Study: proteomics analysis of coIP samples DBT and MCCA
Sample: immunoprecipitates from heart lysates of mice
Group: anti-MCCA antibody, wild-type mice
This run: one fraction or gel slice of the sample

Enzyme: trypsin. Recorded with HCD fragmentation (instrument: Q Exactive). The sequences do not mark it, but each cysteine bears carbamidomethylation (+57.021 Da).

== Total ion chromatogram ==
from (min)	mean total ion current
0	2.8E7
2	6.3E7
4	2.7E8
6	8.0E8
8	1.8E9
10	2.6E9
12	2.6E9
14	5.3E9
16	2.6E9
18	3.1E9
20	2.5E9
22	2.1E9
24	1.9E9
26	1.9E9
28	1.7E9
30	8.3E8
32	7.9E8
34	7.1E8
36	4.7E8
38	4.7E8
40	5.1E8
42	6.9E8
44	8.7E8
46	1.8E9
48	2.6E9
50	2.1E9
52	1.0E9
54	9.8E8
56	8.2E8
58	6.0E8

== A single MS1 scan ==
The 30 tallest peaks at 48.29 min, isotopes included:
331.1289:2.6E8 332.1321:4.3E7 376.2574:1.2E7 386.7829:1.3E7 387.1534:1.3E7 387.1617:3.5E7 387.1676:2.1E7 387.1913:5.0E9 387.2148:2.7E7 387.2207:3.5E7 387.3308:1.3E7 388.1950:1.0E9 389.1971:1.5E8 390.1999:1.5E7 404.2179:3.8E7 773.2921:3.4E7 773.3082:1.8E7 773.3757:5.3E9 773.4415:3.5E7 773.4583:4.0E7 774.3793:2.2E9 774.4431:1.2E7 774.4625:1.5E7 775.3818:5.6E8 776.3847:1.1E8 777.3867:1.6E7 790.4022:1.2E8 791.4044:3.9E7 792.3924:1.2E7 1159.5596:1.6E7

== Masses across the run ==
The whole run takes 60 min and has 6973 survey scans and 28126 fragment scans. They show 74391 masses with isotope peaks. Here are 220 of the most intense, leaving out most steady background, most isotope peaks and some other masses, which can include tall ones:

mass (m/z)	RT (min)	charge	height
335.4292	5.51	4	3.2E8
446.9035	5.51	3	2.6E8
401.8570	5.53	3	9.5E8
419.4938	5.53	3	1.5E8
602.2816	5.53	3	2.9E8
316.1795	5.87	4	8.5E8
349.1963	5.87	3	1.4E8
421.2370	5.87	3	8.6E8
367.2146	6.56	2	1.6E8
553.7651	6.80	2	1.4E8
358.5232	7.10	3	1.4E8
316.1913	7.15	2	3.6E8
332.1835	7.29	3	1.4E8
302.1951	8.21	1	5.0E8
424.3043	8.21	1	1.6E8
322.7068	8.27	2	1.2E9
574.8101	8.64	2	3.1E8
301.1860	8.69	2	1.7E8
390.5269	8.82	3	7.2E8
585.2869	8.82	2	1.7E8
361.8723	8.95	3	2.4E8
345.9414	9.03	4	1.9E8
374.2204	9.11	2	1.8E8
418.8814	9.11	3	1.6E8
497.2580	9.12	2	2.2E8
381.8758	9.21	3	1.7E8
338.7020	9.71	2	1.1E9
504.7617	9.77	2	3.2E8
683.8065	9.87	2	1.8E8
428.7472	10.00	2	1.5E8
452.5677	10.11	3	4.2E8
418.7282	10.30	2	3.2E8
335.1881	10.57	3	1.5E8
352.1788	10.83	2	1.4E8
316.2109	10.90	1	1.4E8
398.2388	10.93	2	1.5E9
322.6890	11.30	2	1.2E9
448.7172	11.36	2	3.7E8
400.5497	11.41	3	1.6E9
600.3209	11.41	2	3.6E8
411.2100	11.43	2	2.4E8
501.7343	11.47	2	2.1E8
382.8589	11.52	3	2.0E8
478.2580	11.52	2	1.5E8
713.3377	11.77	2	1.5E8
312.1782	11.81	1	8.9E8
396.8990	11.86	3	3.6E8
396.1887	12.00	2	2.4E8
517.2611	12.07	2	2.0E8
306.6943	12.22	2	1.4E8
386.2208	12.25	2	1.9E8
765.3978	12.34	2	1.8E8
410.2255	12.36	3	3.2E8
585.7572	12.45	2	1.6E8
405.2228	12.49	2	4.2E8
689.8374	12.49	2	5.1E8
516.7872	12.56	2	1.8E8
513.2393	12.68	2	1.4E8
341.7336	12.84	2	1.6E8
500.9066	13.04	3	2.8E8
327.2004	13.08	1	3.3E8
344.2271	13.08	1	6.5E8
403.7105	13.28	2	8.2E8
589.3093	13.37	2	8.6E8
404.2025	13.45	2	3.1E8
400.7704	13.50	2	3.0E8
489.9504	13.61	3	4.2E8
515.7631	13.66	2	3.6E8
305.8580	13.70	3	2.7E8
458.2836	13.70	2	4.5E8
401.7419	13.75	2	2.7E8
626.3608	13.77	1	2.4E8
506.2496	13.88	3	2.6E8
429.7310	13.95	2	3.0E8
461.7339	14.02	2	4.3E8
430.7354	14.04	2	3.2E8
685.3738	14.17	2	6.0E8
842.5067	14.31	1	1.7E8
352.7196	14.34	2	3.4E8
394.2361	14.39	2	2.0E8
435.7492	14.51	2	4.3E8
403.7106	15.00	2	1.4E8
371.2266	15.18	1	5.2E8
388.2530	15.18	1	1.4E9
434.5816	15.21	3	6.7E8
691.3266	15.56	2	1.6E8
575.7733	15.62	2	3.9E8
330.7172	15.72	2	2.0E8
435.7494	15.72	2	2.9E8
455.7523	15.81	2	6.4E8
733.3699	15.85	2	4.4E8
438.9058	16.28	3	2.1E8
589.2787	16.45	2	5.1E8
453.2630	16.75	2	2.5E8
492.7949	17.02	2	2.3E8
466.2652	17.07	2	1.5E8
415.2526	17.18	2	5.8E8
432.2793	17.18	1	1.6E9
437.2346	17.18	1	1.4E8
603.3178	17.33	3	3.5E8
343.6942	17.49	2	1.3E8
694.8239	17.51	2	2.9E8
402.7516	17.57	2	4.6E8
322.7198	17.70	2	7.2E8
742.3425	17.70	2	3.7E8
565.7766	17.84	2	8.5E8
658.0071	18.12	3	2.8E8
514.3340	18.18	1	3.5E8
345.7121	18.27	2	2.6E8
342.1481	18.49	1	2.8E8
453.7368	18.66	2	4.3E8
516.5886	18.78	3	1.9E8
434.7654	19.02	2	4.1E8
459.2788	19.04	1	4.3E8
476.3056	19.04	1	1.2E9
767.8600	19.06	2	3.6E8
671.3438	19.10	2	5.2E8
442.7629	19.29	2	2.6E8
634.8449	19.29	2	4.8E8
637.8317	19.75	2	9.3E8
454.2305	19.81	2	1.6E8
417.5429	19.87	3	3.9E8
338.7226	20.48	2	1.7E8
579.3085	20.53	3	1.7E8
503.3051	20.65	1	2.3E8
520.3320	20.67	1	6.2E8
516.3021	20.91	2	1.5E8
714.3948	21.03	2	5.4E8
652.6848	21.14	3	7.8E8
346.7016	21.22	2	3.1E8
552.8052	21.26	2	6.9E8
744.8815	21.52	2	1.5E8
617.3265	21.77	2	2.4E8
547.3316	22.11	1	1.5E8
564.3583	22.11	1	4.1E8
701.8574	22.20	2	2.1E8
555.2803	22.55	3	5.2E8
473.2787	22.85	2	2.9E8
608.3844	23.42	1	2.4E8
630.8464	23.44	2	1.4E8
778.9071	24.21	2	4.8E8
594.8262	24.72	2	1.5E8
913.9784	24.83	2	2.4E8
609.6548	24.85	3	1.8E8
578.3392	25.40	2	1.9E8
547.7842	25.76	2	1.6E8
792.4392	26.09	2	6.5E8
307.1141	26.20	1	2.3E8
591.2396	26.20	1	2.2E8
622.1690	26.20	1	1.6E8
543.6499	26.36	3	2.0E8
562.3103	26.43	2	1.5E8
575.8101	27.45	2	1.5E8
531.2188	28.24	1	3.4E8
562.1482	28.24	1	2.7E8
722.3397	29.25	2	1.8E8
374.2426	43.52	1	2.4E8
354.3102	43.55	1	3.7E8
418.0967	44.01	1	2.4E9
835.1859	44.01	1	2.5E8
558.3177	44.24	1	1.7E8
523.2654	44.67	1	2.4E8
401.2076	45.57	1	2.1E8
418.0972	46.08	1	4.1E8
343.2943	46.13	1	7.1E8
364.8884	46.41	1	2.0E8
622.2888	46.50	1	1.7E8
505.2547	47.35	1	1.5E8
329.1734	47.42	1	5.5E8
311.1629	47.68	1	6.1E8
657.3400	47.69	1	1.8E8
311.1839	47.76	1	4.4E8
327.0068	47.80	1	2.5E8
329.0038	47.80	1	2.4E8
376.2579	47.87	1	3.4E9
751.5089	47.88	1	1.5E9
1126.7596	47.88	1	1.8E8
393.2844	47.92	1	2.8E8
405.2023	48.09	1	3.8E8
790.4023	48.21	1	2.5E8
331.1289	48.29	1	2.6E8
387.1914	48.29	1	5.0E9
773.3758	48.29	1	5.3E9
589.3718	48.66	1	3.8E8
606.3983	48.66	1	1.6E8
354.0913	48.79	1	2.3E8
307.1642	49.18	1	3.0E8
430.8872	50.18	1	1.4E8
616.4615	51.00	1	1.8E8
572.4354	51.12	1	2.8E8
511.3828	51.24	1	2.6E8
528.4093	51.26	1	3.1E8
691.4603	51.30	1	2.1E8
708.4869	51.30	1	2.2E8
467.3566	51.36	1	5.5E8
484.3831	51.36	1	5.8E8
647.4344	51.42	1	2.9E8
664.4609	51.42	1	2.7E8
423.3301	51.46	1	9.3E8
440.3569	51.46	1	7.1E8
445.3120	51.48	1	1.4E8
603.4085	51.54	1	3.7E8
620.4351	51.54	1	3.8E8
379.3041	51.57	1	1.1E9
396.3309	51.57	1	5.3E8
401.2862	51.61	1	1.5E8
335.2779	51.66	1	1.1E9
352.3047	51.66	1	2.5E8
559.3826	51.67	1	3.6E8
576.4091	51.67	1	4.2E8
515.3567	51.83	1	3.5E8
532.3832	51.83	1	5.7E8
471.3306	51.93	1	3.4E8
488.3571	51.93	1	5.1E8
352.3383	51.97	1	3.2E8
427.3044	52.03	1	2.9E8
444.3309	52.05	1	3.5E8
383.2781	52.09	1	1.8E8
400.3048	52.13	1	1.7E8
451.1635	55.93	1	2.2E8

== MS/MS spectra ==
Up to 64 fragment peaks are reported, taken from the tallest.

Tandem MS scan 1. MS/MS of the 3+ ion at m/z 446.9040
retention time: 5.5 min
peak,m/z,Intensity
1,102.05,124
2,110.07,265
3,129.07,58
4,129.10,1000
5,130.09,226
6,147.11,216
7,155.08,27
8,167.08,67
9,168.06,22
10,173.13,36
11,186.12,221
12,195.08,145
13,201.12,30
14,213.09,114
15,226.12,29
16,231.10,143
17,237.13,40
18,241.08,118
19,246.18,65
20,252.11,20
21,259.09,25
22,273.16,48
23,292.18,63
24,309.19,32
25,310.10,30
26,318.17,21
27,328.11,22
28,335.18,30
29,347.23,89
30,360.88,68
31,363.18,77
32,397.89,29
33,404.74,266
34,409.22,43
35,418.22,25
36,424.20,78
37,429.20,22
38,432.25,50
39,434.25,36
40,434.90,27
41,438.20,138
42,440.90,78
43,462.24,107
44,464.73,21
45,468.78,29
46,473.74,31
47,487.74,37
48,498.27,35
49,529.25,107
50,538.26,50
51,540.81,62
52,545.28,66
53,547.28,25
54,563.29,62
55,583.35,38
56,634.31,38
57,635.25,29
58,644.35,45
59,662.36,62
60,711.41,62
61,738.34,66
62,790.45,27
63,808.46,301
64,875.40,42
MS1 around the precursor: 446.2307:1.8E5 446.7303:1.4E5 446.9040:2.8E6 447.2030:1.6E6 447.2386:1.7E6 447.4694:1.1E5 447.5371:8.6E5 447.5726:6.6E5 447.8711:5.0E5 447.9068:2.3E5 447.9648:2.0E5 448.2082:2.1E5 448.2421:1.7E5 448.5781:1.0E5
Match: EESGKPGAHVTVK [0.99]
Fragment annotation:
m/z 147.11: y1
m/z 246.18: y2
m/z 347.23: y3
m/z 583.35: y5
m/z 292.18: y5^2
m/z 711.41: y7
m/z 808.46: y8
m/z 404.74: y8^2
m/z 468.78: y9^2
m/z 540.81: y11^2
m/z 360.88: y11^3
m/z 259.09: b2
m/z 129.10: y1-18
m/z 130.09: y1-17
m/z 790.45: y8-18
m/z 241.08: b2-18
m/z 328.11: b3-18
m/z 738.34: b8-18
m/z 875.40: b9-18
m/z 438.20: b9-18^2
m/z 487.74: b10-18^2
m/z 538.26: b11-18^2
m/z 102.05: a1
m/z 231.10: a2
m/z 440.90: precursor-18^3
m/z 129.07: internal-GA
m/z 155.08: internal-PG
m/z 173.13: internal-VT-28
m/z 186.12: internal-GK
m/z 201.12: internal-VT
m/z 226.12: internal-PGA
m/z 237.13: internal-HV
m/z 273.16: internal-SGK
m/z 363.18: internal-PGAH
m/z 409.22: internal-AHVT
m/z 462.24: internal-PGAHV
m/z 563.29: internal-PGAHVT
m/z 110.07: immonium H

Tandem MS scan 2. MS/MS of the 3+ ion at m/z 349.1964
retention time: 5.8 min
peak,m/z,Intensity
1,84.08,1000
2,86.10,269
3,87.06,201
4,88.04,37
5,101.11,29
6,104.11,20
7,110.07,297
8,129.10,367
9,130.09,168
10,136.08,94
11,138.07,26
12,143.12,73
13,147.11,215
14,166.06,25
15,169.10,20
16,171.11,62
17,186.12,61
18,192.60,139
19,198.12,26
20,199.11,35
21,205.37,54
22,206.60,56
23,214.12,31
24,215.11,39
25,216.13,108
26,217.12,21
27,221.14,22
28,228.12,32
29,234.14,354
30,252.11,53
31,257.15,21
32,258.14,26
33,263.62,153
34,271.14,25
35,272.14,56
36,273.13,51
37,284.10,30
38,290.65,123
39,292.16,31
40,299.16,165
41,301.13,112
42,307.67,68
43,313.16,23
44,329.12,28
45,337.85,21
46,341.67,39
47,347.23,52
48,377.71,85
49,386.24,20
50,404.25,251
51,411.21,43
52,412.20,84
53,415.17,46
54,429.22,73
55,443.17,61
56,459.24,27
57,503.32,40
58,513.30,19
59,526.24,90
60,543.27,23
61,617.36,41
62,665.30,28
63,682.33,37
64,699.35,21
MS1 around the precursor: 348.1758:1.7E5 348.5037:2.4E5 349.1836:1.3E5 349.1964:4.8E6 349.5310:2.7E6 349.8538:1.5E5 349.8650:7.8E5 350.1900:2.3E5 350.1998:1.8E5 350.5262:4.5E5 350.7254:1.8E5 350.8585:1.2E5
Match: KYHNVGLSK [0.99]
Fragment annotation:
m/z 147.11: y1
m/z 234.14: y2
m/z 347.23: y3
m/z 404.25: y4
m/z 503.32: y5
m/z 617.36: y6
m/z 377.71: y7^2
m/z 459.24: y8^2
m/z 429.22: b3
m/z 215.11: b3^2
m/z 543.27: b4
m/z 272.14: b4^2
m/z 699.35: b6
m/z 129.10: y1-18
m/z 130.09: y1-17
m/z 216.13: y2-18
m/z 217.12: y2-17
m/z 386.24: y4-18
m/z 411.21: b3-18
m/z 412.20: b3-17
m/z 206.60: b3-17^2
m/z 526.24: b4-17
m/z 263.62: b4-17^2
m/z 313.16: b5-17^2
m/z 682.33: b6-17
m/z 341.67: b6-17^2
m/z 101.11: a1
m/z 143.12: internal-GL-28
m/z 171.11: internal-GL
m/z 186.12: internal-NV-28
m/z 214.12: internal-NV
m/z 252.11: internal-HN
m/z 258.14: internal-GLS
m/z 271.14: internal-NVG
m/z 273.13: internal-YH-28
m/z 301.13: internal-YH
m/z 415.17: internal-YHN
m/z 84.08: immonium K-17
m/z 86.10: immonium L/I
m/z 87.06: immonium N
m/z 110.07: immonium H
m/z 136.08: immonium Y

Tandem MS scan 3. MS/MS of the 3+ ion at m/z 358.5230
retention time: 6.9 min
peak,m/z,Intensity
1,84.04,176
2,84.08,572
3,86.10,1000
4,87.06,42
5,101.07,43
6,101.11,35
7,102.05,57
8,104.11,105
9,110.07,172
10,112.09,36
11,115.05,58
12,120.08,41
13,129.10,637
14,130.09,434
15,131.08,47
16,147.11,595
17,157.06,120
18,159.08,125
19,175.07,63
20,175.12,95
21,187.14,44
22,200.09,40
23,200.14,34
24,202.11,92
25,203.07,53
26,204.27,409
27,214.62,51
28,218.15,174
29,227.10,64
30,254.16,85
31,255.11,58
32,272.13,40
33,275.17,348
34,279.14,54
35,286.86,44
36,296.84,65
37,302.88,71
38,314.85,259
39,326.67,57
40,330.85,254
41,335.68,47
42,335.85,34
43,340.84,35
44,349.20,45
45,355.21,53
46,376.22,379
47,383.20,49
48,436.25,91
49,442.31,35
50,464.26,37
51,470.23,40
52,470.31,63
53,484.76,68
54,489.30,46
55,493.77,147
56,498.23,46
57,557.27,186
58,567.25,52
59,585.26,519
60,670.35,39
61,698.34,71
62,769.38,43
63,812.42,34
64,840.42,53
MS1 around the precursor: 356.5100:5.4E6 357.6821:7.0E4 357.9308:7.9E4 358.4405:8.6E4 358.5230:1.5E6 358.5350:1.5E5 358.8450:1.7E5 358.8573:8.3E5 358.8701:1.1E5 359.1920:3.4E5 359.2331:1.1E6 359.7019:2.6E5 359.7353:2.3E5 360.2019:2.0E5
Match: SDRPELTGAK [0.99]
Fragment annotation:
m/z 147.11: y1
m/z 218.15: y2
m/z 275.17: y3
m/z 376.22: y4
m/z 489.30: y5
m/z 436.25: y8^2
m/z 493.77: y9^2
m/z 203.07: b2
m/z 585.26: b5
m/z 698.34: b6
m/z 129.10: y1-18
m/z 130.09: y1-17
m/z 200.14: y2-18
m/z 349.20: y7-18^2
m/z 484.76: y9-18^2
m/z 567.25: b5-18
m/z 175.07: a2
m/z 557.27: a5
m/z 670.35: a6
m/z 131.08: internal-TG-28
m/z 159.08: internal-TG
m/z 227.10: internal-PE
m/z 254.16: internal-RP
m/z 272.13: internal-DR
m/z 383.20: internal-RPE
m/z 498.23: internal-DRPE
m/z 84.04: immonium E-18
m/z 84.08: immonium K-17
m/z 86.10: immonium L/I
m/z 101.11: immonium K
m/z 102.05: immonium E
m/z 112.09: immonium R-17

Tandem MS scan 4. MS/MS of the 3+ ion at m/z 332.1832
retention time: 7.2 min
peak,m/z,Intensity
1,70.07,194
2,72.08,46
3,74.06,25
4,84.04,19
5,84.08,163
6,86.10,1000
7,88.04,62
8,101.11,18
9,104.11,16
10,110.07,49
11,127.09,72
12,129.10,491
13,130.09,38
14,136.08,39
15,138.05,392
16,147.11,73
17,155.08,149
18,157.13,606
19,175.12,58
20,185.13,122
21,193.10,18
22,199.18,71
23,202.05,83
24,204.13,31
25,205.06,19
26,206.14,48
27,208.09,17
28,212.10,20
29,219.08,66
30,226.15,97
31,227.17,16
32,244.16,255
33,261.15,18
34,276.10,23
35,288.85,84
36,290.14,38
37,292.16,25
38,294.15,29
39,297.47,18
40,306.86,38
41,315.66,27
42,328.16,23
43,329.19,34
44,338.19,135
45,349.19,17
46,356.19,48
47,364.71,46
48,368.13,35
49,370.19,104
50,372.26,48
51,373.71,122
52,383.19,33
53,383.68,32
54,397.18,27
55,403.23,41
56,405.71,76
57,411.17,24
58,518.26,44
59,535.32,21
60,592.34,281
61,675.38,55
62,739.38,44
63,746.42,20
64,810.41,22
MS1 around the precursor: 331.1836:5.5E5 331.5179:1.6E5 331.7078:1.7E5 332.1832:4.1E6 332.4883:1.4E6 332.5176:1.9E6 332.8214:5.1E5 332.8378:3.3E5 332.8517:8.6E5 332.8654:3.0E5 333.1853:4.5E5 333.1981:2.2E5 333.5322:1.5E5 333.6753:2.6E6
Match: ALAM(+15.99)GYKPK [0.99]
Fragment annotation:
m/z 147.11: y1
m/z 74.06: y1^2
m/z 244.16: y2
m/z 372.26: y3
m/z 535.32: y4
m/z 592.34: y5
m/z 739.38: y6
m/z 370.19: y6^2
m/z 810.41: y7
m/z 405.71: y7^2
m/z 185.13: b2
m/z 129.10: y1-18
m/z 130.09: y1-17
m/z 226.15: y2-18
m/z 675.38: y6-64
m/z 338.19: y6-64^2
m/z 746.42: y7-64
m/z 373.71: y7-64^2
m/z 157.13: a2
m/z 205.06: internal-M(+15.99)G
m/z 219.08: internal-AM(+15.99)
m/z 276.10: internal-AM(+15.99)G
m/z 292.16: internal-YK
m/z 349.19: internal-GYK
m/z 368.13: internal-M(+15.99)GY
m/z 70.07: immonium P
m/z 84.08: immonium K-17
m/z 86.10: immonium L/I
m/z 101.11: immonium K
m/z 136.08: immonium Y

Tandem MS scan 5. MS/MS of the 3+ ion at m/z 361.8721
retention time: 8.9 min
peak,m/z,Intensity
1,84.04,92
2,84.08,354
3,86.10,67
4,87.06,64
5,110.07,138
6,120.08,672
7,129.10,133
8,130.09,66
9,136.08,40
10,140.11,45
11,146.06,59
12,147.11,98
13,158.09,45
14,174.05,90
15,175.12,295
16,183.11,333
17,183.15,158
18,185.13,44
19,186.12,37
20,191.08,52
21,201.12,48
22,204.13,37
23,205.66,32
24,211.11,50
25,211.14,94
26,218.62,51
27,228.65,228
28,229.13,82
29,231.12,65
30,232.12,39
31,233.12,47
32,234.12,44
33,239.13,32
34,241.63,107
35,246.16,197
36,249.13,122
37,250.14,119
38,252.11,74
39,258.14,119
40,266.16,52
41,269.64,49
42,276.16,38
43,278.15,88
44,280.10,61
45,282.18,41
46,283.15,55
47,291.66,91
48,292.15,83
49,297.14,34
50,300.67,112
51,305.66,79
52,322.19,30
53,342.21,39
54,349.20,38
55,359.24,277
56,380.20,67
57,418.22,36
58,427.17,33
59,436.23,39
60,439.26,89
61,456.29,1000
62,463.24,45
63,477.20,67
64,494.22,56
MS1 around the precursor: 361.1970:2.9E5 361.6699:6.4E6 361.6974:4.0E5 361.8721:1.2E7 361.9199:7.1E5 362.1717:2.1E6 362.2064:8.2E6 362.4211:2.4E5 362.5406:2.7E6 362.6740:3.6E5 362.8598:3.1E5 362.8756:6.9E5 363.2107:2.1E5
Match: KHNFTPLAR [0.99]
Fragment annotation:
m/z 175.12: y1
m/z 246.16: y2
m/z 359.24: y3
m/z 456.29: y4
m/z 228.65: y4^2
m/z 266.16: b2
m/z 380.20: b3
m/z 158.09: y1-17
m/z 229.13: y2-17
m/z 342.21: y3-17
m/z 439.26: y4-17
m/z 249.13: b2-17
m/z 305.66: b5-18^2
m/z 183.15: internal-PL-28
m/z 185.13: internal-LA
m/z 211.14: internal-PL
m/z 252.11: internal-HN
m/z 282.18: internal-PLA
m/z 84.08: immonium K-17
m/z 86.10: immonium L/I
m/z 87.06: immonium N
m/z 110.07: immonium H
m/z 120.08: immonium F

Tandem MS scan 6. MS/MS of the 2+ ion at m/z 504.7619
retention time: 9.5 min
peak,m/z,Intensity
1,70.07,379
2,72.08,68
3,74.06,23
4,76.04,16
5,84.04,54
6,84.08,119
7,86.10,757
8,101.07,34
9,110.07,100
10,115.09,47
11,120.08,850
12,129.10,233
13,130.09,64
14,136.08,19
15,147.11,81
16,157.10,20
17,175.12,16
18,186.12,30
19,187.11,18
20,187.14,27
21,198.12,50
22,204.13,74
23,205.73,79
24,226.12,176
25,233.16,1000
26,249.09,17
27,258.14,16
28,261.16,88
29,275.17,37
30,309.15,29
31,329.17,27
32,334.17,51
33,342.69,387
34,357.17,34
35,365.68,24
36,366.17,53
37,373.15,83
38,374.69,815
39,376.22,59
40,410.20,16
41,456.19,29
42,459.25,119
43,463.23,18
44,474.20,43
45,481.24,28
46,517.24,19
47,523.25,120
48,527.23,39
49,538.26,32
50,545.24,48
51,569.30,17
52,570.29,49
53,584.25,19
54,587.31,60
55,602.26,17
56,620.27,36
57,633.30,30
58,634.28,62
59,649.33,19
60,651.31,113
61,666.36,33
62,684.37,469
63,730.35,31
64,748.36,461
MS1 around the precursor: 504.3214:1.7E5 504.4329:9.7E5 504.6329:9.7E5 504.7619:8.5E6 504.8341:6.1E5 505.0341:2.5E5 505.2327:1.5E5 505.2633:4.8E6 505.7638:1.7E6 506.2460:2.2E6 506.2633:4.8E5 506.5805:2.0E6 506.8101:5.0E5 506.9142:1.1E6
Match: FIPQM(+15.99)TAGK [0.99]
Fragment annotation:
m/z 147.11: y1
m/z 204.13: y2
m/z 275.17: y3
m/z 376.22: y4
m/z 523.25: y5
m/z 651.31: y6
m/z 748.36: y7
m/z 374.69: y7^2
m/z 261.16: b2
m/z 633.30: b5
m/z 129.10: y1-18
m/z 130.09: y1-17
m/z 186.12: y2-18
m/z 187.11: y2-17
m/z 258.14: y3-17
m/z 459.25: y5-64
m/z 587.31: y6-64
m/z 634.28: y6-17
m/z 684.37: y7-64
m/z 730.35: y7-18
m/z 342.69: y7-64^2
m/z 365.68: y7-18^2
m/z 366.17: y7-17^2
m/z 569.30: b5-64
m/z 233.16: a2
m/z 198.12: internal-PQ-28
m/z 226.12: internal-PQ
m/z 249.09: internal-M(+15.99)T
m/z 373.15: internal-PQM(+15.99)
m/z 474.20: internal-PQM(+15.99)T
m/z 545.24: internal-PQM(+15.99)TA
m/z 602.26: internal-PQM(+15.99)TAG
m/z 70.07: immonium P
m/z 74.06: immonium T
m/z 84.04: immonium Q-17
m/z 84.08: immonium K-17
m/z 86.10: immonium L/I
m/z 101.07: immonium Q
m/z 120.08: immonium F

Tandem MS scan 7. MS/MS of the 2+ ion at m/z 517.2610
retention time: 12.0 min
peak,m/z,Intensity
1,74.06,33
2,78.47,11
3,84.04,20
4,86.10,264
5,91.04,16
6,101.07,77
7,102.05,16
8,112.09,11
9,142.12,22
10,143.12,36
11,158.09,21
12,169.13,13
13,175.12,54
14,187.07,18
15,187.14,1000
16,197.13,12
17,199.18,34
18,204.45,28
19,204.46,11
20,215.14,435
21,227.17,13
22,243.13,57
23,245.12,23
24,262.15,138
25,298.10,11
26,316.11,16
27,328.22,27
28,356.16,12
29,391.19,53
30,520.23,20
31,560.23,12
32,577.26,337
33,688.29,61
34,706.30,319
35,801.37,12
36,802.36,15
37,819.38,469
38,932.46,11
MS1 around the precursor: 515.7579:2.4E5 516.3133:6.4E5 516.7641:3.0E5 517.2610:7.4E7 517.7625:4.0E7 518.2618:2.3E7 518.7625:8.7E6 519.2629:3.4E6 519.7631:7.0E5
Match: TLLEGEESR [0.99]
Fragment annotation:
m/z 175.12: y1
m/z 262.15: y2
m/z 391.19: y3
m/z 520.23: y4
m/z 577.26: y5
m/z 706.30: y6
m/z 819.38: y7
m/z 932.46: y8
m/z 215.14: b2
m/z 328.22: b3
m/z 158.09: y1-17
m/z 245.12: y2-17
m/z 560.23: y5-17
m/z 688.29: y6-18
m/z 801.37: y7-18
m/z 802.36: y7-17
m/z 197.13: b2-18
m/z 74.06: a1
m/z 187.14: a2
m/z 187.07: internal-EG
m/z 199.18: internal-LL-28
m/z 227.17: internal-LL
m/z 243.13: internal-LE
m/z 298.10: internal-EGE-18
m/z 316.11: internal-EGE
m/z 84.04: immonium E-18
m/z 86.10: immonium L/I
m/z 102.05: immonium E
m/z 112.09: immonium R-17

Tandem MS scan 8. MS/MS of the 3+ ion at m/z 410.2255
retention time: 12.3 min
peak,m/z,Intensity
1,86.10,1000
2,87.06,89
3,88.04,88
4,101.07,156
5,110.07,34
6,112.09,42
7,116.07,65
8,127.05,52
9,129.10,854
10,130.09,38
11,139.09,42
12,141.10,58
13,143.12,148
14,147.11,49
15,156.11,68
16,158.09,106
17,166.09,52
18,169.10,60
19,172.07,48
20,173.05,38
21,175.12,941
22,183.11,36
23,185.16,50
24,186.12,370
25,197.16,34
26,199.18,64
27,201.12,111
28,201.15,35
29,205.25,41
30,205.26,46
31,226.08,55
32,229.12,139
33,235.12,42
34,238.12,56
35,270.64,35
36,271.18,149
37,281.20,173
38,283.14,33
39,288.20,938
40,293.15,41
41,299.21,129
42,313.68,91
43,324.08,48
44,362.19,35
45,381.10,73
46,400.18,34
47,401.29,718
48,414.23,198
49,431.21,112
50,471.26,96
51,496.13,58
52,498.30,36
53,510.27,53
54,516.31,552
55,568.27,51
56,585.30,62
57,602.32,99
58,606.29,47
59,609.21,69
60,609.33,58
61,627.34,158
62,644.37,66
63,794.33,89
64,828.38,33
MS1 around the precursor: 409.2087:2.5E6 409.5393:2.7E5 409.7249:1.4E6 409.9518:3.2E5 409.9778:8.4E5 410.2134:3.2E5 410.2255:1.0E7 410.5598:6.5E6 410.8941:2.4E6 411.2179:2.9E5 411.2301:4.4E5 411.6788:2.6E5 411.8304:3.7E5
Match: GKLDGNQDLIR [0.99]
Fragment annotation:
m/z 175.12: y1
m/z 288.20: y2
m/z 401.29: y3
m/z 201.15: y3^2
m/z 516.31: y4
m/z 644.37: y5
m/z 186.12: b2
m/z 299.21: b3
m/z 414.23: b4
m/z 471.26: b5
m/z 585.30: b6
m/z 293.15: b6^2
m/z 828.38: b8
m/z 158.09: y1-17
m/z 271.18: y2-17
m/z 498.30: y4-18
m/z 627.34: y5-17
m/z 313.68: y5-18^2
m/z 169.10: b2-17
m/z 281.20: b3-18
m/z 141.10: b3-18^2
m/z 568.27: b6-17
m/z 172.07: internal-GN
m/z 173.05: internal-DG
m/z 201.12: internal-LD-28
m/z 229.12: internal-LD
m/z 400.18: internal-LDGN
m/z 86.10: immonium L/I
m/z 87.06: immonium N
m/z 88.04: immonium D
m/z 101.07: immonium Q
m/z 112.09: immonium R-17

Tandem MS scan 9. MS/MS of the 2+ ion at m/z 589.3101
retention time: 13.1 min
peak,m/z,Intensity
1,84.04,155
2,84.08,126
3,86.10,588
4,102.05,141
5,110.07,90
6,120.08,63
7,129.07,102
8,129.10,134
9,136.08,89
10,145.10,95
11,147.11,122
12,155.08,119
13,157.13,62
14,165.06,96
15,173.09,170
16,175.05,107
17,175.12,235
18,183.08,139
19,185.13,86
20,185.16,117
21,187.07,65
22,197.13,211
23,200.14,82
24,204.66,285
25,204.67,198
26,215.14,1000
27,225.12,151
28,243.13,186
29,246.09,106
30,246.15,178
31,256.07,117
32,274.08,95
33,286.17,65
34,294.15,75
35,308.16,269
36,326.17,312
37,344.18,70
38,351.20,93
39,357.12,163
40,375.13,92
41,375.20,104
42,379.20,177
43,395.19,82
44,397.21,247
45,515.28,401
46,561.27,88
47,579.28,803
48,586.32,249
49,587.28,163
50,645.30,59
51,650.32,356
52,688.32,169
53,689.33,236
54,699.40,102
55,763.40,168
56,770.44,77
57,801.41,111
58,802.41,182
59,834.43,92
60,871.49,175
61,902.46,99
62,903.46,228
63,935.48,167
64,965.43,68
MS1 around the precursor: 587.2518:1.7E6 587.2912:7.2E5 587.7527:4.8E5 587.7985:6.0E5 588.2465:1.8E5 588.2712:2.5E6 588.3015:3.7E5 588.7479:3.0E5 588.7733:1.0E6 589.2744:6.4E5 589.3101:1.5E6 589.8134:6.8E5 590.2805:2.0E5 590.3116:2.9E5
Match: EITALAPSTM(+15.99)K [0.99]
Fragment annotation:
m/z 147.11: y1
m/z 294.15: y2
m/z 395.19: y3
m/z 579.28: y5
m/z 650.32: y6
m/z 763.40: y7
m/z 834.43: y8
m/z 935.48: y9
m/z 243.13: b2
m/z 344.18: b3
m/z 129.10: y1-18
m/z 515.28: y5-64
m/z 561.27: y5-18
m/z 586.32: y6-64
m/z 699.40: y7-64
m/z 770.44: y8-64
m/z 871.49: y9-64
m/z 225.12: b2-18
m/z 326.17: b3-18
m/z 397.21: b4-18
m/z 102.05: a1
m/z 215.14: a2
m/z 145.10: internal-TA-28
m/z 155.08: internal-TA-18
m/z 157.13: internal-AL-28
m/z 173.09: internal-TA
m/z 185.13: internal-AL
m/z 286.17: internal-ITA
m/z 84.04: immonium E-18
m/z 84.08: immonium K-17
m/z 86.10: immonium L/I

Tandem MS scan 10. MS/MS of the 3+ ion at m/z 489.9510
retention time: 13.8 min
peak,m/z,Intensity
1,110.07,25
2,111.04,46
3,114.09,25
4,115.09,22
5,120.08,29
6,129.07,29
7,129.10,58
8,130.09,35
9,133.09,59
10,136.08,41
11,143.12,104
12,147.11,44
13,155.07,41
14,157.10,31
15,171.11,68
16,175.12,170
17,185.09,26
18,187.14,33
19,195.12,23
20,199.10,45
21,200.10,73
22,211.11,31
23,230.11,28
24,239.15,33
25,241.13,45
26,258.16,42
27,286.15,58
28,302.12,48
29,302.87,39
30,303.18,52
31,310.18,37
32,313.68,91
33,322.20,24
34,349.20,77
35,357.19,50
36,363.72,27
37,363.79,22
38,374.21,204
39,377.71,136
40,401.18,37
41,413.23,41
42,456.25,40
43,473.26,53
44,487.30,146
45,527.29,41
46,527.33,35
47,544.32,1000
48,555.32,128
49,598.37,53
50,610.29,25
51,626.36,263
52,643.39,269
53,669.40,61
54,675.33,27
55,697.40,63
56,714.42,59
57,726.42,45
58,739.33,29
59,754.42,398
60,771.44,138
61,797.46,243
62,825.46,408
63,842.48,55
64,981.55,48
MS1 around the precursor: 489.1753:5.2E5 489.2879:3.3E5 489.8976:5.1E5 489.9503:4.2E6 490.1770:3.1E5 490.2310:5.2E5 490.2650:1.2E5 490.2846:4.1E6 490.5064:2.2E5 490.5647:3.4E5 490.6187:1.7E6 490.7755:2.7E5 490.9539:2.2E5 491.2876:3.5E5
Match: TRPTVAAGAVGLAQR [0.99]
Fragment annotation:
m/z 175.12: y1
m/z 303.18: y2
m/z 374.21: y3
m/z 487.30: y4
m/z 544.32: y5
m/z 643.39: y6
m/z 322.20: y6^2
m/z 714.42: y7
m/z 771.44: y8
m/z 842.48: y9
m/z 258.16: b2
m/z 456.25: b4
m/z 555.32: b5
m/z 626.36: b6
m/z 313.68: b6^2
m/z 697.40: b7
m/z 349.20: b7^2
m/z 754.42: b8
m/z 377.71: b8^2
m/z 825.46: b9
m/z 413.23: b9^2
m/z 981.55: b11
m/z 286.15: y2-17
m/z 357.19: y3-17
m/z 527.29: y5-17
m/z 241.13: b2-17
m/z 527.33: a5
m/z 598.37: a6
m/z 669.40: a7
m/z 726.42: a8
m/z 797.46: a9
m/z 129.07: internal-AG
m/z 129.10: internal-VG-28
m/z 143.12: internal-VA-28
m/z 157.10: internal-VG
m/z 171.11: internal-VA
m/z 200.10: internal-AQ

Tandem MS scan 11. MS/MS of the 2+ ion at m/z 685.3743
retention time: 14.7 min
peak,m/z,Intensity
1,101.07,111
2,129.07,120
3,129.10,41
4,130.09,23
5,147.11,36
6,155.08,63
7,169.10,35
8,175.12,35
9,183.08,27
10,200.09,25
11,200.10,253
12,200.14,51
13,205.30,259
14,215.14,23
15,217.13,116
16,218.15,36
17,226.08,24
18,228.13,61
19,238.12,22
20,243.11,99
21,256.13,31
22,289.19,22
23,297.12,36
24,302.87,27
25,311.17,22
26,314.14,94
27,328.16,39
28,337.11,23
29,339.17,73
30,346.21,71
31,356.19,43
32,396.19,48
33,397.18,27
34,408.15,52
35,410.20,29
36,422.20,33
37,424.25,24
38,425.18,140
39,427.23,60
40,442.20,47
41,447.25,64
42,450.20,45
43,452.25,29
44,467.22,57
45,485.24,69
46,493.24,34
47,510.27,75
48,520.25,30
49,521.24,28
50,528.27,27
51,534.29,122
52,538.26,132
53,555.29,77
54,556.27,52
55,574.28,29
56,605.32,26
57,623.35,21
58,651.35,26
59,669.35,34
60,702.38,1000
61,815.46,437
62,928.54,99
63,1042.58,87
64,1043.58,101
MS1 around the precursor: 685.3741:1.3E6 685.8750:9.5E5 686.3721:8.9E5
Match: GAAQNIIPASTGAAK [0.99]
Fragment annotation:
m/z 147.11: y1
m/z 218.15: y2
m/z 289.19: y3
m/z 346.21: y4
m/z 447.25: y5
m/z 534.29: y6
m/z 605.32: y7
m/z 702.38: y8
m/z 815.46: y9
m/z 928.54: y10
m/z 1042.58: y11
m/z 129.07: b2
m/z 200.10: b3
m/z 328.16: b4
m/z 442.20: b5
m/z 555.29: b6
m/z 129.10: y1-18
m/z 130.09: y1-17
m/z 200.14: y2-18
m/z 425.18: b5-17
m/z 538.26: b6-17
m/z 651.35: b7-17
m/z 101.07: a2
m/z 169.10: internal-PA
m/z 228.13: internal-NI
m/z 238.12: internal-PAS-18
m/z 243.11: internal-QN
m/z 256.13: internal-PAS
m/z 314.14: internal-AQN
m/z 356.19: internal-QNI
m/z 427.23: internal-AQNI
m/z 485.24: internal-PASTGA
m/z 1043.58: y11 13C

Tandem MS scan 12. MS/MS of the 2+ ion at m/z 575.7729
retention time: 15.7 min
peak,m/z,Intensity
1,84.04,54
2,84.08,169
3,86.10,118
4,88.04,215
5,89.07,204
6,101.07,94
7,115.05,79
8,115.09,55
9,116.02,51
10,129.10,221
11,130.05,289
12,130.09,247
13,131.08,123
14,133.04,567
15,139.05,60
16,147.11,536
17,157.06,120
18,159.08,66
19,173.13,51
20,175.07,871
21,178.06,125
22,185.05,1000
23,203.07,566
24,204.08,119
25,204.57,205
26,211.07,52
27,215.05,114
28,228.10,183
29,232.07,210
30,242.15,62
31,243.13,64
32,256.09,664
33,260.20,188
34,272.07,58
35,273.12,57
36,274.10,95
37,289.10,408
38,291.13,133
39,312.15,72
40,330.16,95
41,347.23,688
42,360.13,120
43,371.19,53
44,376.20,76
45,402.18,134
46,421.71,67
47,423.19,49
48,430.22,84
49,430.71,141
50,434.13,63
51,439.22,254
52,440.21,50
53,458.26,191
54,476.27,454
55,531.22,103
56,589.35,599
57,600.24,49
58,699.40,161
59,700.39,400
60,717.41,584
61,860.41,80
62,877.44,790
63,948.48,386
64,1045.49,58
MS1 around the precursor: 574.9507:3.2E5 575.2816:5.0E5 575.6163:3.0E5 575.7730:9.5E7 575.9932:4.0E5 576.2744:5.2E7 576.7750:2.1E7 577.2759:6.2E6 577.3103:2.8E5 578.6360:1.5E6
Match: DSACQLESLK [0.99]
Fragment annotation:
m/z 147.11: y1
m/z 260.20: y2
m/z 347.23: y3
m/z 476.27: y4
m/z 589.35: y5
m/z 717.41: y6
m/z 877.44: y7
m/z 439.22: y7^2
m/z 948.48: y8
m/z 203.07: b2
m/z 274.10: b3
m/z 434.13: b4
m/z 129.10: y1-18
m/z 130.09: y1-17
m/z 458.26: y4-18
m/z 699.40: y6-18
m/z 700.39: y6-17
m/z 860.41: y7-17
m/z 430.22: y7-18^2
m/z 430.71: y7-17^2
m/z 185.05: b2-18
m/z 256.09: b3-18
m/z 88.04: a1
m/z 175.07: a2
m/z 131.08: internal-SA-28
m/z 159.08: internal-SA
m/z 204.08: internal-AC-28
m/z 232.07: internal-AC
m/z 242.15: internal-QL
m/z 243.13: internal-LE
m/z 289.10: internal-CQ
m/z 312.15: internal-LES-18
m/z 330.16: internal-LES
m/z 360.13: internal-ACQ
m/z 371.19: internal-QLE
m/z 402.18: internal-CQL
m/z 531.22: internal-CQLE
m/z 84.04: immonium E-18
m/z 84.08: immonium K-17
m/z 86.10: immonium L/I
m/z 101.07: immonium Q
m/z 133.04: immonium C(cam)

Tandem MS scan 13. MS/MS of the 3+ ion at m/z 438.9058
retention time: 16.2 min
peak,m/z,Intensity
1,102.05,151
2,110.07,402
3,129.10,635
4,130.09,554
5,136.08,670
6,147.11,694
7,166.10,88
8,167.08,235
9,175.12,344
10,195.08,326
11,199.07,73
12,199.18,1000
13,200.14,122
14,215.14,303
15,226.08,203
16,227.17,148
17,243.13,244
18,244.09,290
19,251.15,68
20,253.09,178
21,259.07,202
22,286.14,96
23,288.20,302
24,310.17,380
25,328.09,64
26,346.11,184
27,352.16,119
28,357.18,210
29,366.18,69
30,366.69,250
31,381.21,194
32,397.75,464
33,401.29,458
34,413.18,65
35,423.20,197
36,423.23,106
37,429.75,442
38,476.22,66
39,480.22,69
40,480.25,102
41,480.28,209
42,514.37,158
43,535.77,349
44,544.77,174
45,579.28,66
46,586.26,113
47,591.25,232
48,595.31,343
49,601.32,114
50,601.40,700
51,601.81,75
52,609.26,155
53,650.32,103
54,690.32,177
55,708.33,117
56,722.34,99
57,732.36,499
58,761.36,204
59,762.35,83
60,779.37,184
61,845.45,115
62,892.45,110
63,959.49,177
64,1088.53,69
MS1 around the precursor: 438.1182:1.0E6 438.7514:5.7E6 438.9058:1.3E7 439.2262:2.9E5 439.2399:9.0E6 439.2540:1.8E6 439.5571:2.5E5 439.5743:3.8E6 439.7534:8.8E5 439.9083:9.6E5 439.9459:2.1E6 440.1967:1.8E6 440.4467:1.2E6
Match: IIENLHDVAYK [0.99]
Fragment annotation:
m/z 147.11: y1
m/z 310.17: y2
m/z 381.21: y3
m/z 480.28: y4
m/z 595.31: y5
m/z 732.36: y6
m/z 366.69: y6^2
m/z 845.45: y7
m/z 423.23: y7^2
m/z 959.49: y8
m/z 480.25: y8^2
m/z 1088.53: y9
m/z 544.77: y9^2
m/z 601.32: y10^2
m/z 227.17: b2
m/z 129.10: y1-18
m/z 130.09: y1-17
m/z 535.77: y9-18^2
m/z 199.18: a2
m/z 215.14: internal-IE-28
m/z 226.08: internal-EN-18
m/z 243.13: internal-IE
m/z 244.09: internal-EN
m/z 251.15: internal-LH
m/z 253.09: internal-HD
m/z 286.14: internal-DVA
m/z 352.16: internal-HDV
m/z 357.18: internal-IEN
m/z 366.18: internal-LHD
m/z 423.20: internal-HDVA
m/z 480.22: internal-NLHD
m/z 102.05: immonium E
m/z 110.07: immonium H
m/z 136.08: immonium Y

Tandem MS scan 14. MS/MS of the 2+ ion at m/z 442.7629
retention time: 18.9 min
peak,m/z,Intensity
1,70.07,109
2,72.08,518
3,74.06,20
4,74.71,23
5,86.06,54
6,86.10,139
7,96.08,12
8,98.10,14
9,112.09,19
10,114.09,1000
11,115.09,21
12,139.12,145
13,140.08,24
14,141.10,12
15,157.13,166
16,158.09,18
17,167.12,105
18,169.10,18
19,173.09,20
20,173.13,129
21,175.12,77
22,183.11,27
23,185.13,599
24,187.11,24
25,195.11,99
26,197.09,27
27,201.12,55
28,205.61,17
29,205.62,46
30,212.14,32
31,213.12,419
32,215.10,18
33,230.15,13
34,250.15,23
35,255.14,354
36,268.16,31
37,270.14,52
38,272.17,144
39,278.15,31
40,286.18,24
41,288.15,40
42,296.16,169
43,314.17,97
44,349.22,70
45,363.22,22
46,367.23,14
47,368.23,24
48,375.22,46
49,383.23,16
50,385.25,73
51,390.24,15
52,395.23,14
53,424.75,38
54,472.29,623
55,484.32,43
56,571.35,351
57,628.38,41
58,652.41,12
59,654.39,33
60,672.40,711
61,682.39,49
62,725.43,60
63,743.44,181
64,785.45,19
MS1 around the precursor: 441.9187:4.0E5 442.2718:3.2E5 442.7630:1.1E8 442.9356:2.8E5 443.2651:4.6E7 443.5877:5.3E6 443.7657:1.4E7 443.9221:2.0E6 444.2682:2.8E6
Match: (+42.01)-VATVSLPR [0.85]
Fragment annotation:
m/z 175.12: y1
m/z 272.17: y2
m/z 385.25: y3
m/z 472.29: y4
m/z 571.35: y5
m/z 672.40: y6
m/z 743.44: y7
m/z 213.12: b2
m/z 314.17: b3
m/z 158.09: y1-17
m/z 255.14: y2-17
m/z 368.23: y3-17
m/z 654.39: y6-18
m/z 725.43: y7-18
m/z 363.22: y7-18^2
m/z 195.11: b2-18
m/z 296.16: b3-18
m/z 395.23: b4-18
m/z 114.09: a1
m/z 185.13: a2
m/z 286.18: a3
m/z 169.10: internal-VS-18
m/z 173.09: internal-AT
m/z 173.13: internal-TV-28
m/z 183.11: internal-TV-18
m/z 187.11: internal-VS
m/z 201.12: internal-TV
m/z 270.14: internal-TVS-18
m/z 288.15: internal-TVS
m/z 70.07: immonium P
m/z 72.08: immonium V
m/z 74.06: immonium T
m/z 86.10: immonium L/I
m/z 112.09: immonium R-17

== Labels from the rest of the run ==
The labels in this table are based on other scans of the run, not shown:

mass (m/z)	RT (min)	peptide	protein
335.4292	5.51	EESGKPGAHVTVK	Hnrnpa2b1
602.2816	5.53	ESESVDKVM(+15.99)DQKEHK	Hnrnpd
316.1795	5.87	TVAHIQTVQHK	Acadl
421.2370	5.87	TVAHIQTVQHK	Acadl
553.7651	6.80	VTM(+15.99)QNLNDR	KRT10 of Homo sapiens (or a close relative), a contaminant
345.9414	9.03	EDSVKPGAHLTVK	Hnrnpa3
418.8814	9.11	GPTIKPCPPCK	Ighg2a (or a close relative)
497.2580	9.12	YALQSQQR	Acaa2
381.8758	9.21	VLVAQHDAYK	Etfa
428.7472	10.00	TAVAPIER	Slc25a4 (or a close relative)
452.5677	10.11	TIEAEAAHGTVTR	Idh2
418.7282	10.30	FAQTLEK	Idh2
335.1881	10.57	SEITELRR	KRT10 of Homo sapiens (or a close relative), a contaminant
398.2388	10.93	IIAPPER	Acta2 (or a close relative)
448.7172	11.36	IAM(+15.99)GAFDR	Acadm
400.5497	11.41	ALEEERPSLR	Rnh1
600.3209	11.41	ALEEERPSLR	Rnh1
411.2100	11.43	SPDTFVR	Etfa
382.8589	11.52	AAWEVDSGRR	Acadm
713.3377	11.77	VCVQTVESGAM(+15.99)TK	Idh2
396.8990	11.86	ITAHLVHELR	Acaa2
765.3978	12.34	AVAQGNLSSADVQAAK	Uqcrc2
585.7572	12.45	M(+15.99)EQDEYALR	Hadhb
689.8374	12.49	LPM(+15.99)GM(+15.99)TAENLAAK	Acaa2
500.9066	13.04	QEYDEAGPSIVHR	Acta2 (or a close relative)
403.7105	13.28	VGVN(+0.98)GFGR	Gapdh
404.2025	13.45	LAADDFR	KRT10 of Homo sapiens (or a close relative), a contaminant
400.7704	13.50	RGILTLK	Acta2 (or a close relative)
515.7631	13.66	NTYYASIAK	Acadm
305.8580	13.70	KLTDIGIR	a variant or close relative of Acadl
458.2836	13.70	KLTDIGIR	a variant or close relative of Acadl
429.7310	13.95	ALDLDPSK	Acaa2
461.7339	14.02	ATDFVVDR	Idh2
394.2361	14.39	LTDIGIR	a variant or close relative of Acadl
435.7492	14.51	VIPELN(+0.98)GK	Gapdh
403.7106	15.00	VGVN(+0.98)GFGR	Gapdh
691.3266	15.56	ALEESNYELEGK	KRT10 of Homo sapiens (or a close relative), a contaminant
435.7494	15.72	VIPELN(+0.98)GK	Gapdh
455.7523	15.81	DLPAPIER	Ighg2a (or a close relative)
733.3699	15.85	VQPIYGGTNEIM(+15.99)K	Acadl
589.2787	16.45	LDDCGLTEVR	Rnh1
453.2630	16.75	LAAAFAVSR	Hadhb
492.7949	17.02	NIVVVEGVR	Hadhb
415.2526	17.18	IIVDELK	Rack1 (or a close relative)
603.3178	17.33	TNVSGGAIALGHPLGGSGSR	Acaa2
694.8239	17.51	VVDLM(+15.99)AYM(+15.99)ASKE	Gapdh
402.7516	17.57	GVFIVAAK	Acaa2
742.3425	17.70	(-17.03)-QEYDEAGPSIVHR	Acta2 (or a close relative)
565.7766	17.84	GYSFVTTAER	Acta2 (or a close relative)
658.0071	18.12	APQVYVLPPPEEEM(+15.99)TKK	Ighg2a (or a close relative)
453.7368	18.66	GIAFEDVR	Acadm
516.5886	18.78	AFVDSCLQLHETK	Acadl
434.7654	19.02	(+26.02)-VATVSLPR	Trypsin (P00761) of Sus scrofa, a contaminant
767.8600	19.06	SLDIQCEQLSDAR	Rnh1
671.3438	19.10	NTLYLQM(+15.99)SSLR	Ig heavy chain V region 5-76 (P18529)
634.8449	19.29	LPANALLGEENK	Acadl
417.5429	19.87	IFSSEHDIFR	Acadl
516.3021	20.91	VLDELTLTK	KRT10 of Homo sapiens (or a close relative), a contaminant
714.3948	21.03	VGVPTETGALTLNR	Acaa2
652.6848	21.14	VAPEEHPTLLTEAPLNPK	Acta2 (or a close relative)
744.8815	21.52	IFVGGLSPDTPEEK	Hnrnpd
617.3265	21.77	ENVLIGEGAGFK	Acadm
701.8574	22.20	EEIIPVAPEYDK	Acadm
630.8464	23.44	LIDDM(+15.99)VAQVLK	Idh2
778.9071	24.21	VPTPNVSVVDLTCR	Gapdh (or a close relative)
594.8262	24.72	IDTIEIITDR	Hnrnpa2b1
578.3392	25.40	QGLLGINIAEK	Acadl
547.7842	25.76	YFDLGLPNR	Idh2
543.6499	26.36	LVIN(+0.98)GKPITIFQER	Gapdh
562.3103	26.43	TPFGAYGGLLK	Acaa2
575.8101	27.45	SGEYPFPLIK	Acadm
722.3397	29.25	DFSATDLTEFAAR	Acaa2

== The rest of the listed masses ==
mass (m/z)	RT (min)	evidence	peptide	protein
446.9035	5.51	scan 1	EESGKPGAHVTVK	Hnrnpa2b1
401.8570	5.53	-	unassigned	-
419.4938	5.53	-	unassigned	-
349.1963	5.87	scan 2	KYHNVGLSK	Hnrnpd
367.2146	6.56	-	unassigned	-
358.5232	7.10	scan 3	SDRPELTGAK	Etfa
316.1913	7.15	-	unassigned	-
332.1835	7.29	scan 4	ALAM(+15.99)GYKPK	Hadhb
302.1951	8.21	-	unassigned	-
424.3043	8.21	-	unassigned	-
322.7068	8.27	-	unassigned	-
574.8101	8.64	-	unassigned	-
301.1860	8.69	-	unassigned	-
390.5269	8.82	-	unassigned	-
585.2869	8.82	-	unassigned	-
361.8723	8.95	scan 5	KHNFTPLAR	Acaa2
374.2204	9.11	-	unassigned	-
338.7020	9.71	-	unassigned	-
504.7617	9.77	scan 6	FIPQM(+15.99)TAGK	Acadl
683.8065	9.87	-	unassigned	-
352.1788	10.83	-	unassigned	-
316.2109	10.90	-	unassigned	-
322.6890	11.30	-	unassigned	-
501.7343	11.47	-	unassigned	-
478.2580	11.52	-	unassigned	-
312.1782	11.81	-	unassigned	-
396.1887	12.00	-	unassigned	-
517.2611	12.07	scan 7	TLLEGEESR	KRT1 of Homo sapiens (or a close relative), a contaminant
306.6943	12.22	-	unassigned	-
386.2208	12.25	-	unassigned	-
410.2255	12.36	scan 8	GKLDGNQDLIR	Idh2
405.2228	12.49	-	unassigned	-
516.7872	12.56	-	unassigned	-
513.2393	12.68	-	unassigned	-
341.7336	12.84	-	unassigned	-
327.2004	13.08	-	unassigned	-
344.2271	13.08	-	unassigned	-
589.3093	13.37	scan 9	EITALAPSTM(+15.99)K	Acta2 (or a close relative)
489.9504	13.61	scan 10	TRPTVAAGAVGLAQR	Acadm
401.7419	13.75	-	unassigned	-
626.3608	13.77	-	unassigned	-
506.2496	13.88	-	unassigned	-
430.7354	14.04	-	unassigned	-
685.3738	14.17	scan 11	GAAQNIIPASTGAAK	Gapdh
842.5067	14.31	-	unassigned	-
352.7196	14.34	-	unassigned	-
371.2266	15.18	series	likely a PEG-type polymer or detergent, one of a series with steps of C2H4O	-
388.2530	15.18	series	likely a PEG-type polymer or detergent, one of a series with steps of C2H4O	-
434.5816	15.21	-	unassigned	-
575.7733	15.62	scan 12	DSACQLESLK	Rnh1
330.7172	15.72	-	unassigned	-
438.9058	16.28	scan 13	IIENLHDVAYK	Uqcrc2
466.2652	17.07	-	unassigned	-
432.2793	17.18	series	likely a PEG-type polymer or detergent, one of a series with steps of C2H4O	-
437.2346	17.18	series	likely a PEG-type polymer or detergent, one of a series with steps of C2H4O	-
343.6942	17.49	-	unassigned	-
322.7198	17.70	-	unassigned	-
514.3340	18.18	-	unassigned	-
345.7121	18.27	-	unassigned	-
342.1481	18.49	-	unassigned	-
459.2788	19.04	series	likely a PEG-type polymer or detergent, one of a series with steps of C2H4O	-
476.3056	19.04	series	likely a PEG-type polymer or detergent, one of a series with steps of C2H4O	-
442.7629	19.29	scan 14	(+42.01)-VATVSLPR	Trypsin (P00761) of Sus scrofa, a contaminant
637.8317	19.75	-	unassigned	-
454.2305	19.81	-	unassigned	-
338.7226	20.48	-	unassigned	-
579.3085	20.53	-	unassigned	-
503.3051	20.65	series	likely a PEG-type polymer or detergent, one of a series with steps of C2H4O	-
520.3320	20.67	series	likely a PEG-type polymer or detergent, one of a series with steps of C2H4O	-
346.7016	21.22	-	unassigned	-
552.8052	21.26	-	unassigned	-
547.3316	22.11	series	likely a PEG-type polymer or detergent, one of a series with steps of C2H4O	-
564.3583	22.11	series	likely a PEG-type polymer or detergent, one of a series with steps of C2H4O	-
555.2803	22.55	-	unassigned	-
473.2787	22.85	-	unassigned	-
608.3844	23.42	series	likely a PEG-type polymer or detergent, one of a series with steps of C2H4O	-
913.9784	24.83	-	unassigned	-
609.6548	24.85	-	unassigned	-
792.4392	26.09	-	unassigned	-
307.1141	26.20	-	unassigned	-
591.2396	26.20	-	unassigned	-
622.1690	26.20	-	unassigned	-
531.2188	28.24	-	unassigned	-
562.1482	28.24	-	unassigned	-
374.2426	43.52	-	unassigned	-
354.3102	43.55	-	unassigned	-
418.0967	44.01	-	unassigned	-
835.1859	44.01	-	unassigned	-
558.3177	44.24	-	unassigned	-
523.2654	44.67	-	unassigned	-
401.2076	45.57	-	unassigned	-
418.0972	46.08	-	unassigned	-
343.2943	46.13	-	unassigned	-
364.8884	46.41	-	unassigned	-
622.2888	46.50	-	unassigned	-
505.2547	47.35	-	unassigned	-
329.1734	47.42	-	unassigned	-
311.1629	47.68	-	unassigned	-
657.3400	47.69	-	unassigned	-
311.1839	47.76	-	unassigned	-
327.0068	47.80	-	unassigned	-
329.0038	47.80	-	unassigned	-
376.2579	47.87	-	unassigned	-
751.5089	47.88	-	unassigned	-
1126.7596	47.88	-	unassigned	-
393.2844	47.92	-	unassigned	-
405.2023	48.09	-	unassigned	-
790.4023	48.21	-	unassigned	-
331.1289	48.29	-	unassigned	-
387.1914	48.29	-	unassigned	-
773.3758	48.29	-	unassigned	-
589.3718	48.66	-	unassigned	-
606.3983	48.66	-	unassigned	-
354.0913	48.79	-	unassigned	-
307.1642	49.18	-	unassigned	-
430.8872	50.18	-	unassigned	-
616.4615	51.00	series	likely a PEG-type polymer or detergent, one of a series with steps of C2H4O	-
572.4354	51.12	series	likely a PEG-type polymer or detergent, one of a series with steps of C2H4O	-
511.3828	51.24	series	likely a PEG-type polymer or detergent, one of a series with steps of C2H4O	-
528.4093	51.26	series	likely a PEG-type polymer or detergent, one of a series with steps of C2H4O	-
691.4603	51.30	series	likely a PEG-type polymer or detergent, one of a series with steps of C2H4O	-
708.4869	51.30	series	likely a PEG-type polymer or detergent, one of a series with steps of C2H4O	-
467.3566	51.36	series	likely a PEG-type polymer or detergent, one of a series with steps of C2H4O	-
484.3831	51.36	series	likely a PEG-type polymer or detergent, one of a series with steps of C2H4O	-
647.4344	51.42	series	likely a PEG-type polymer or detergent, one of a series with steps of C2H4O	-
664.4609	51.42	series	likely a PEG-type polymer or detergent, one of a series with steps of C2H4O	-
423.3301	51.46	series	likely a PEG-type polymer or detergent, one of a series with steps of C2H4O	-
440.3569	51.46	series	likely a PEG-type polymer or detergent, one of a series with steps of C2H4O	-
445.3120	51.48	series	likely a PEG-type polymer or detergent, one of a series with steps of C2H4O	-
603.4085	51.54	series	likely a PEG-type polymer or detergent, one of a series with steps of C2H4O	-
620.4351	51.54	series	likely a PEG-type polymer or detergent, one of a series with steps of C2H4O	-
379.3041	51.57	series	likely a PEG-type polymer or detergent, one of a series with steps of C2H4O	-
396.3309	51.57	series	likely a PEG-type polymer or detergent, one of a series with steps of C2H4O	-
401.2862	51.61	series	likely a PEG-type polymer or detergent, one of a series with steps of C2H4O	-
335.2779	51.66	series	likely a PEG-type polymer or detergent, one of a series with steps of C2H4O	-
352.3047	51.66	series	likely a PEG-type polymer or detergent, one of a series with steps of C2H4O	-
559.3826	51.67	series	likely a PEG-type polymer or detergent, one of a series with steps of C2H4O	-
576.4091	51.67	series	likely a PEG-type polymer or detergent, one of a series with steps of C2H4O	-
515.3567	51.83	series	likely a PEG-type polymer or detergent, one of a series with steps of C2H4O	-
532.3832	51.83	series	likely a PEG-type polymer or detergent, one of a series with steps of C2H4O	-
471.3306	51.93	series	likely a PEG-type polymer or detergent, one of a series with steps of C2H4O	-
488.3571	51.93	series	likely a PEG-type polymer or detergent, one of a series with steps of C2H4O	-
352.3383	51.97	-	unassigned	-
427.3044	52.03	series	likely a PEG-type polymer or detergent, one of a series with steps of C2H4O	-
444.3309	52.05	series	likely a PEG-type polymer or detergent, one of a series with steps of C2H4O	-
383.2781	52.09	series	likely a PEG-type polymer or detergent, one of a series with steps of C2H4O	-
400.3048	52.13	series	likely a PEG-type polymer or detergent, one of a series with steps of C2H4O	-
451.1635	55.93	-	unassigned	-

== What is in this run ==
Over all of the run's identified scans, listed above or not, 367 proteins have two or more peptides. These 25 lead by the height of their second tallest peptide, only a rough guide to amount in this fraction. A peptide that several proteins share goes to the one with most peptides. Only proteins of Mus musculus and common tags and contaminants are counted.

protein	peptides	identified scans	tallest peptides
Actin, aortic smooth muscle (Acta2, P62737) (or a close relative)	23	118	1.5E9 9.3E8 8.6E8
Glyceraldehyde-3-phosphate dehydrogenase (Gapdh, P16858)	26	129	1.1E9 8.2E8 6.0E8
Immunoglobulin heavy constant gamma 2A (Ighg2a, P01865) (or a close relative)	14	86	6.4E8 5.8E8 2.8E8
Ribonuclease inhibitor (Rnh1, Q91VI7)	14	62	1.6E9 5.5E8 5.1E8
3-ketoacyl-CoA thiolase, mitochondrial (Acaa2, Q8BWT1)	33	160	5.4E8 5.1E8 4.6E8
Long-chain specific acyl-CoA dehydrogenase, mitochondrial (Acadl, P51174)	26	190	8.6E8 4.8E8 4.5E8
Isocitrate dehydrogenase [NADP], mitochondrial (Idh2, P54071)	30	131	4.3E8 4.2E8 3.2E8
Medium-chain specific acyl-CoA dehydrogenase, mitochondrial (Acadm, P45952)	23	106	4.3E8 4.2E8 3.7E8
Trifunctional enzyme subunit beta, mitochondrial (Hadhb, Q99JY0)	28	89	2.5E8 2.3E8 1.8E8
Cytochrome b-c1 complex subunit 2, mitochondrial (Uqcrc2, Q9DB77)	23	95	2.1E8 1.8E8 1.7E8
Electron transfer flavoprotein subunit alpha, mitochondrial (Etfa, Q99LC5)	20	73	2.4E8 1.7E8 1.4E8
Heterogeneous nuclear ribonucleoprotein D0 (Hnrnpd, Q60668)	21	55	2.9E8 1.7E8 1.5E8
Keratin, type I cytoskeletal 10 (KRT10, P13645, Homo sapiens), a common contaminant	37	86	3.1E8 1.6E8 1.5E8
Keratin, type II cytoskeletal 1 (KRT1, P04264, Homo sapiens), a common contaminant	46	117	2.0E8 1.5E8 1.5E8
Heterogeneous nuclear ribonucleoproteins A2/B1 (Hnrnpa2b1, O88569)	26	103	3.2E8 1.5E8 1.2E8
ADP/ATP translocase 1 (Slc25a4, P48962)	21	50	1.8E8 1.5E8 8.1E7
Acetyl-CoA acetyltransferase, mitochondrial (Acat1, Q8QZT1)	20	61	1.4E8 1.3E8 1.1E8
Heterogeneous nuclear ribonucleoprotein A3 (Hnrnpa3, Q8BG05)	27	82	1.9E8 1.1E8 1.1E8
Isocitrate dehydrogenase [NAD] subunit, mitochondrial (Idh3b, Q91VA7)	22	52	1.3E8 1.1E8 1.0E8
Elongation factor Tu, mitochondrial (Tufm, Q8BFR5)	26	68	1.3E8 1.0E8 8.8E7
Trypsin (P00761, Sus scrofa), a common contaminant	5	55	5.4E9 9.9E7 3.1E7
Heterogeneous nuclear ribonucleoprotein A/B (Hnrnpab, Q99020)	15	38	1.2E8 8.3E7 6.6E7
Keratin, type I cytoskeletal 14 (KRT14, P02533, Homo sapiens), a common contaminant	30	58	1.1E8 8.2E7 7.8E7
Succinate--CoA ligase [ADP-forming] subunit beta, mitochondrial (Sucla2, Q9Z2I9)	28	56	8.3E7 7.2E7 6.6E7
Beta-enolase (Eno3, P21550)	15	24	6.9E7 6.6E7 3.9E7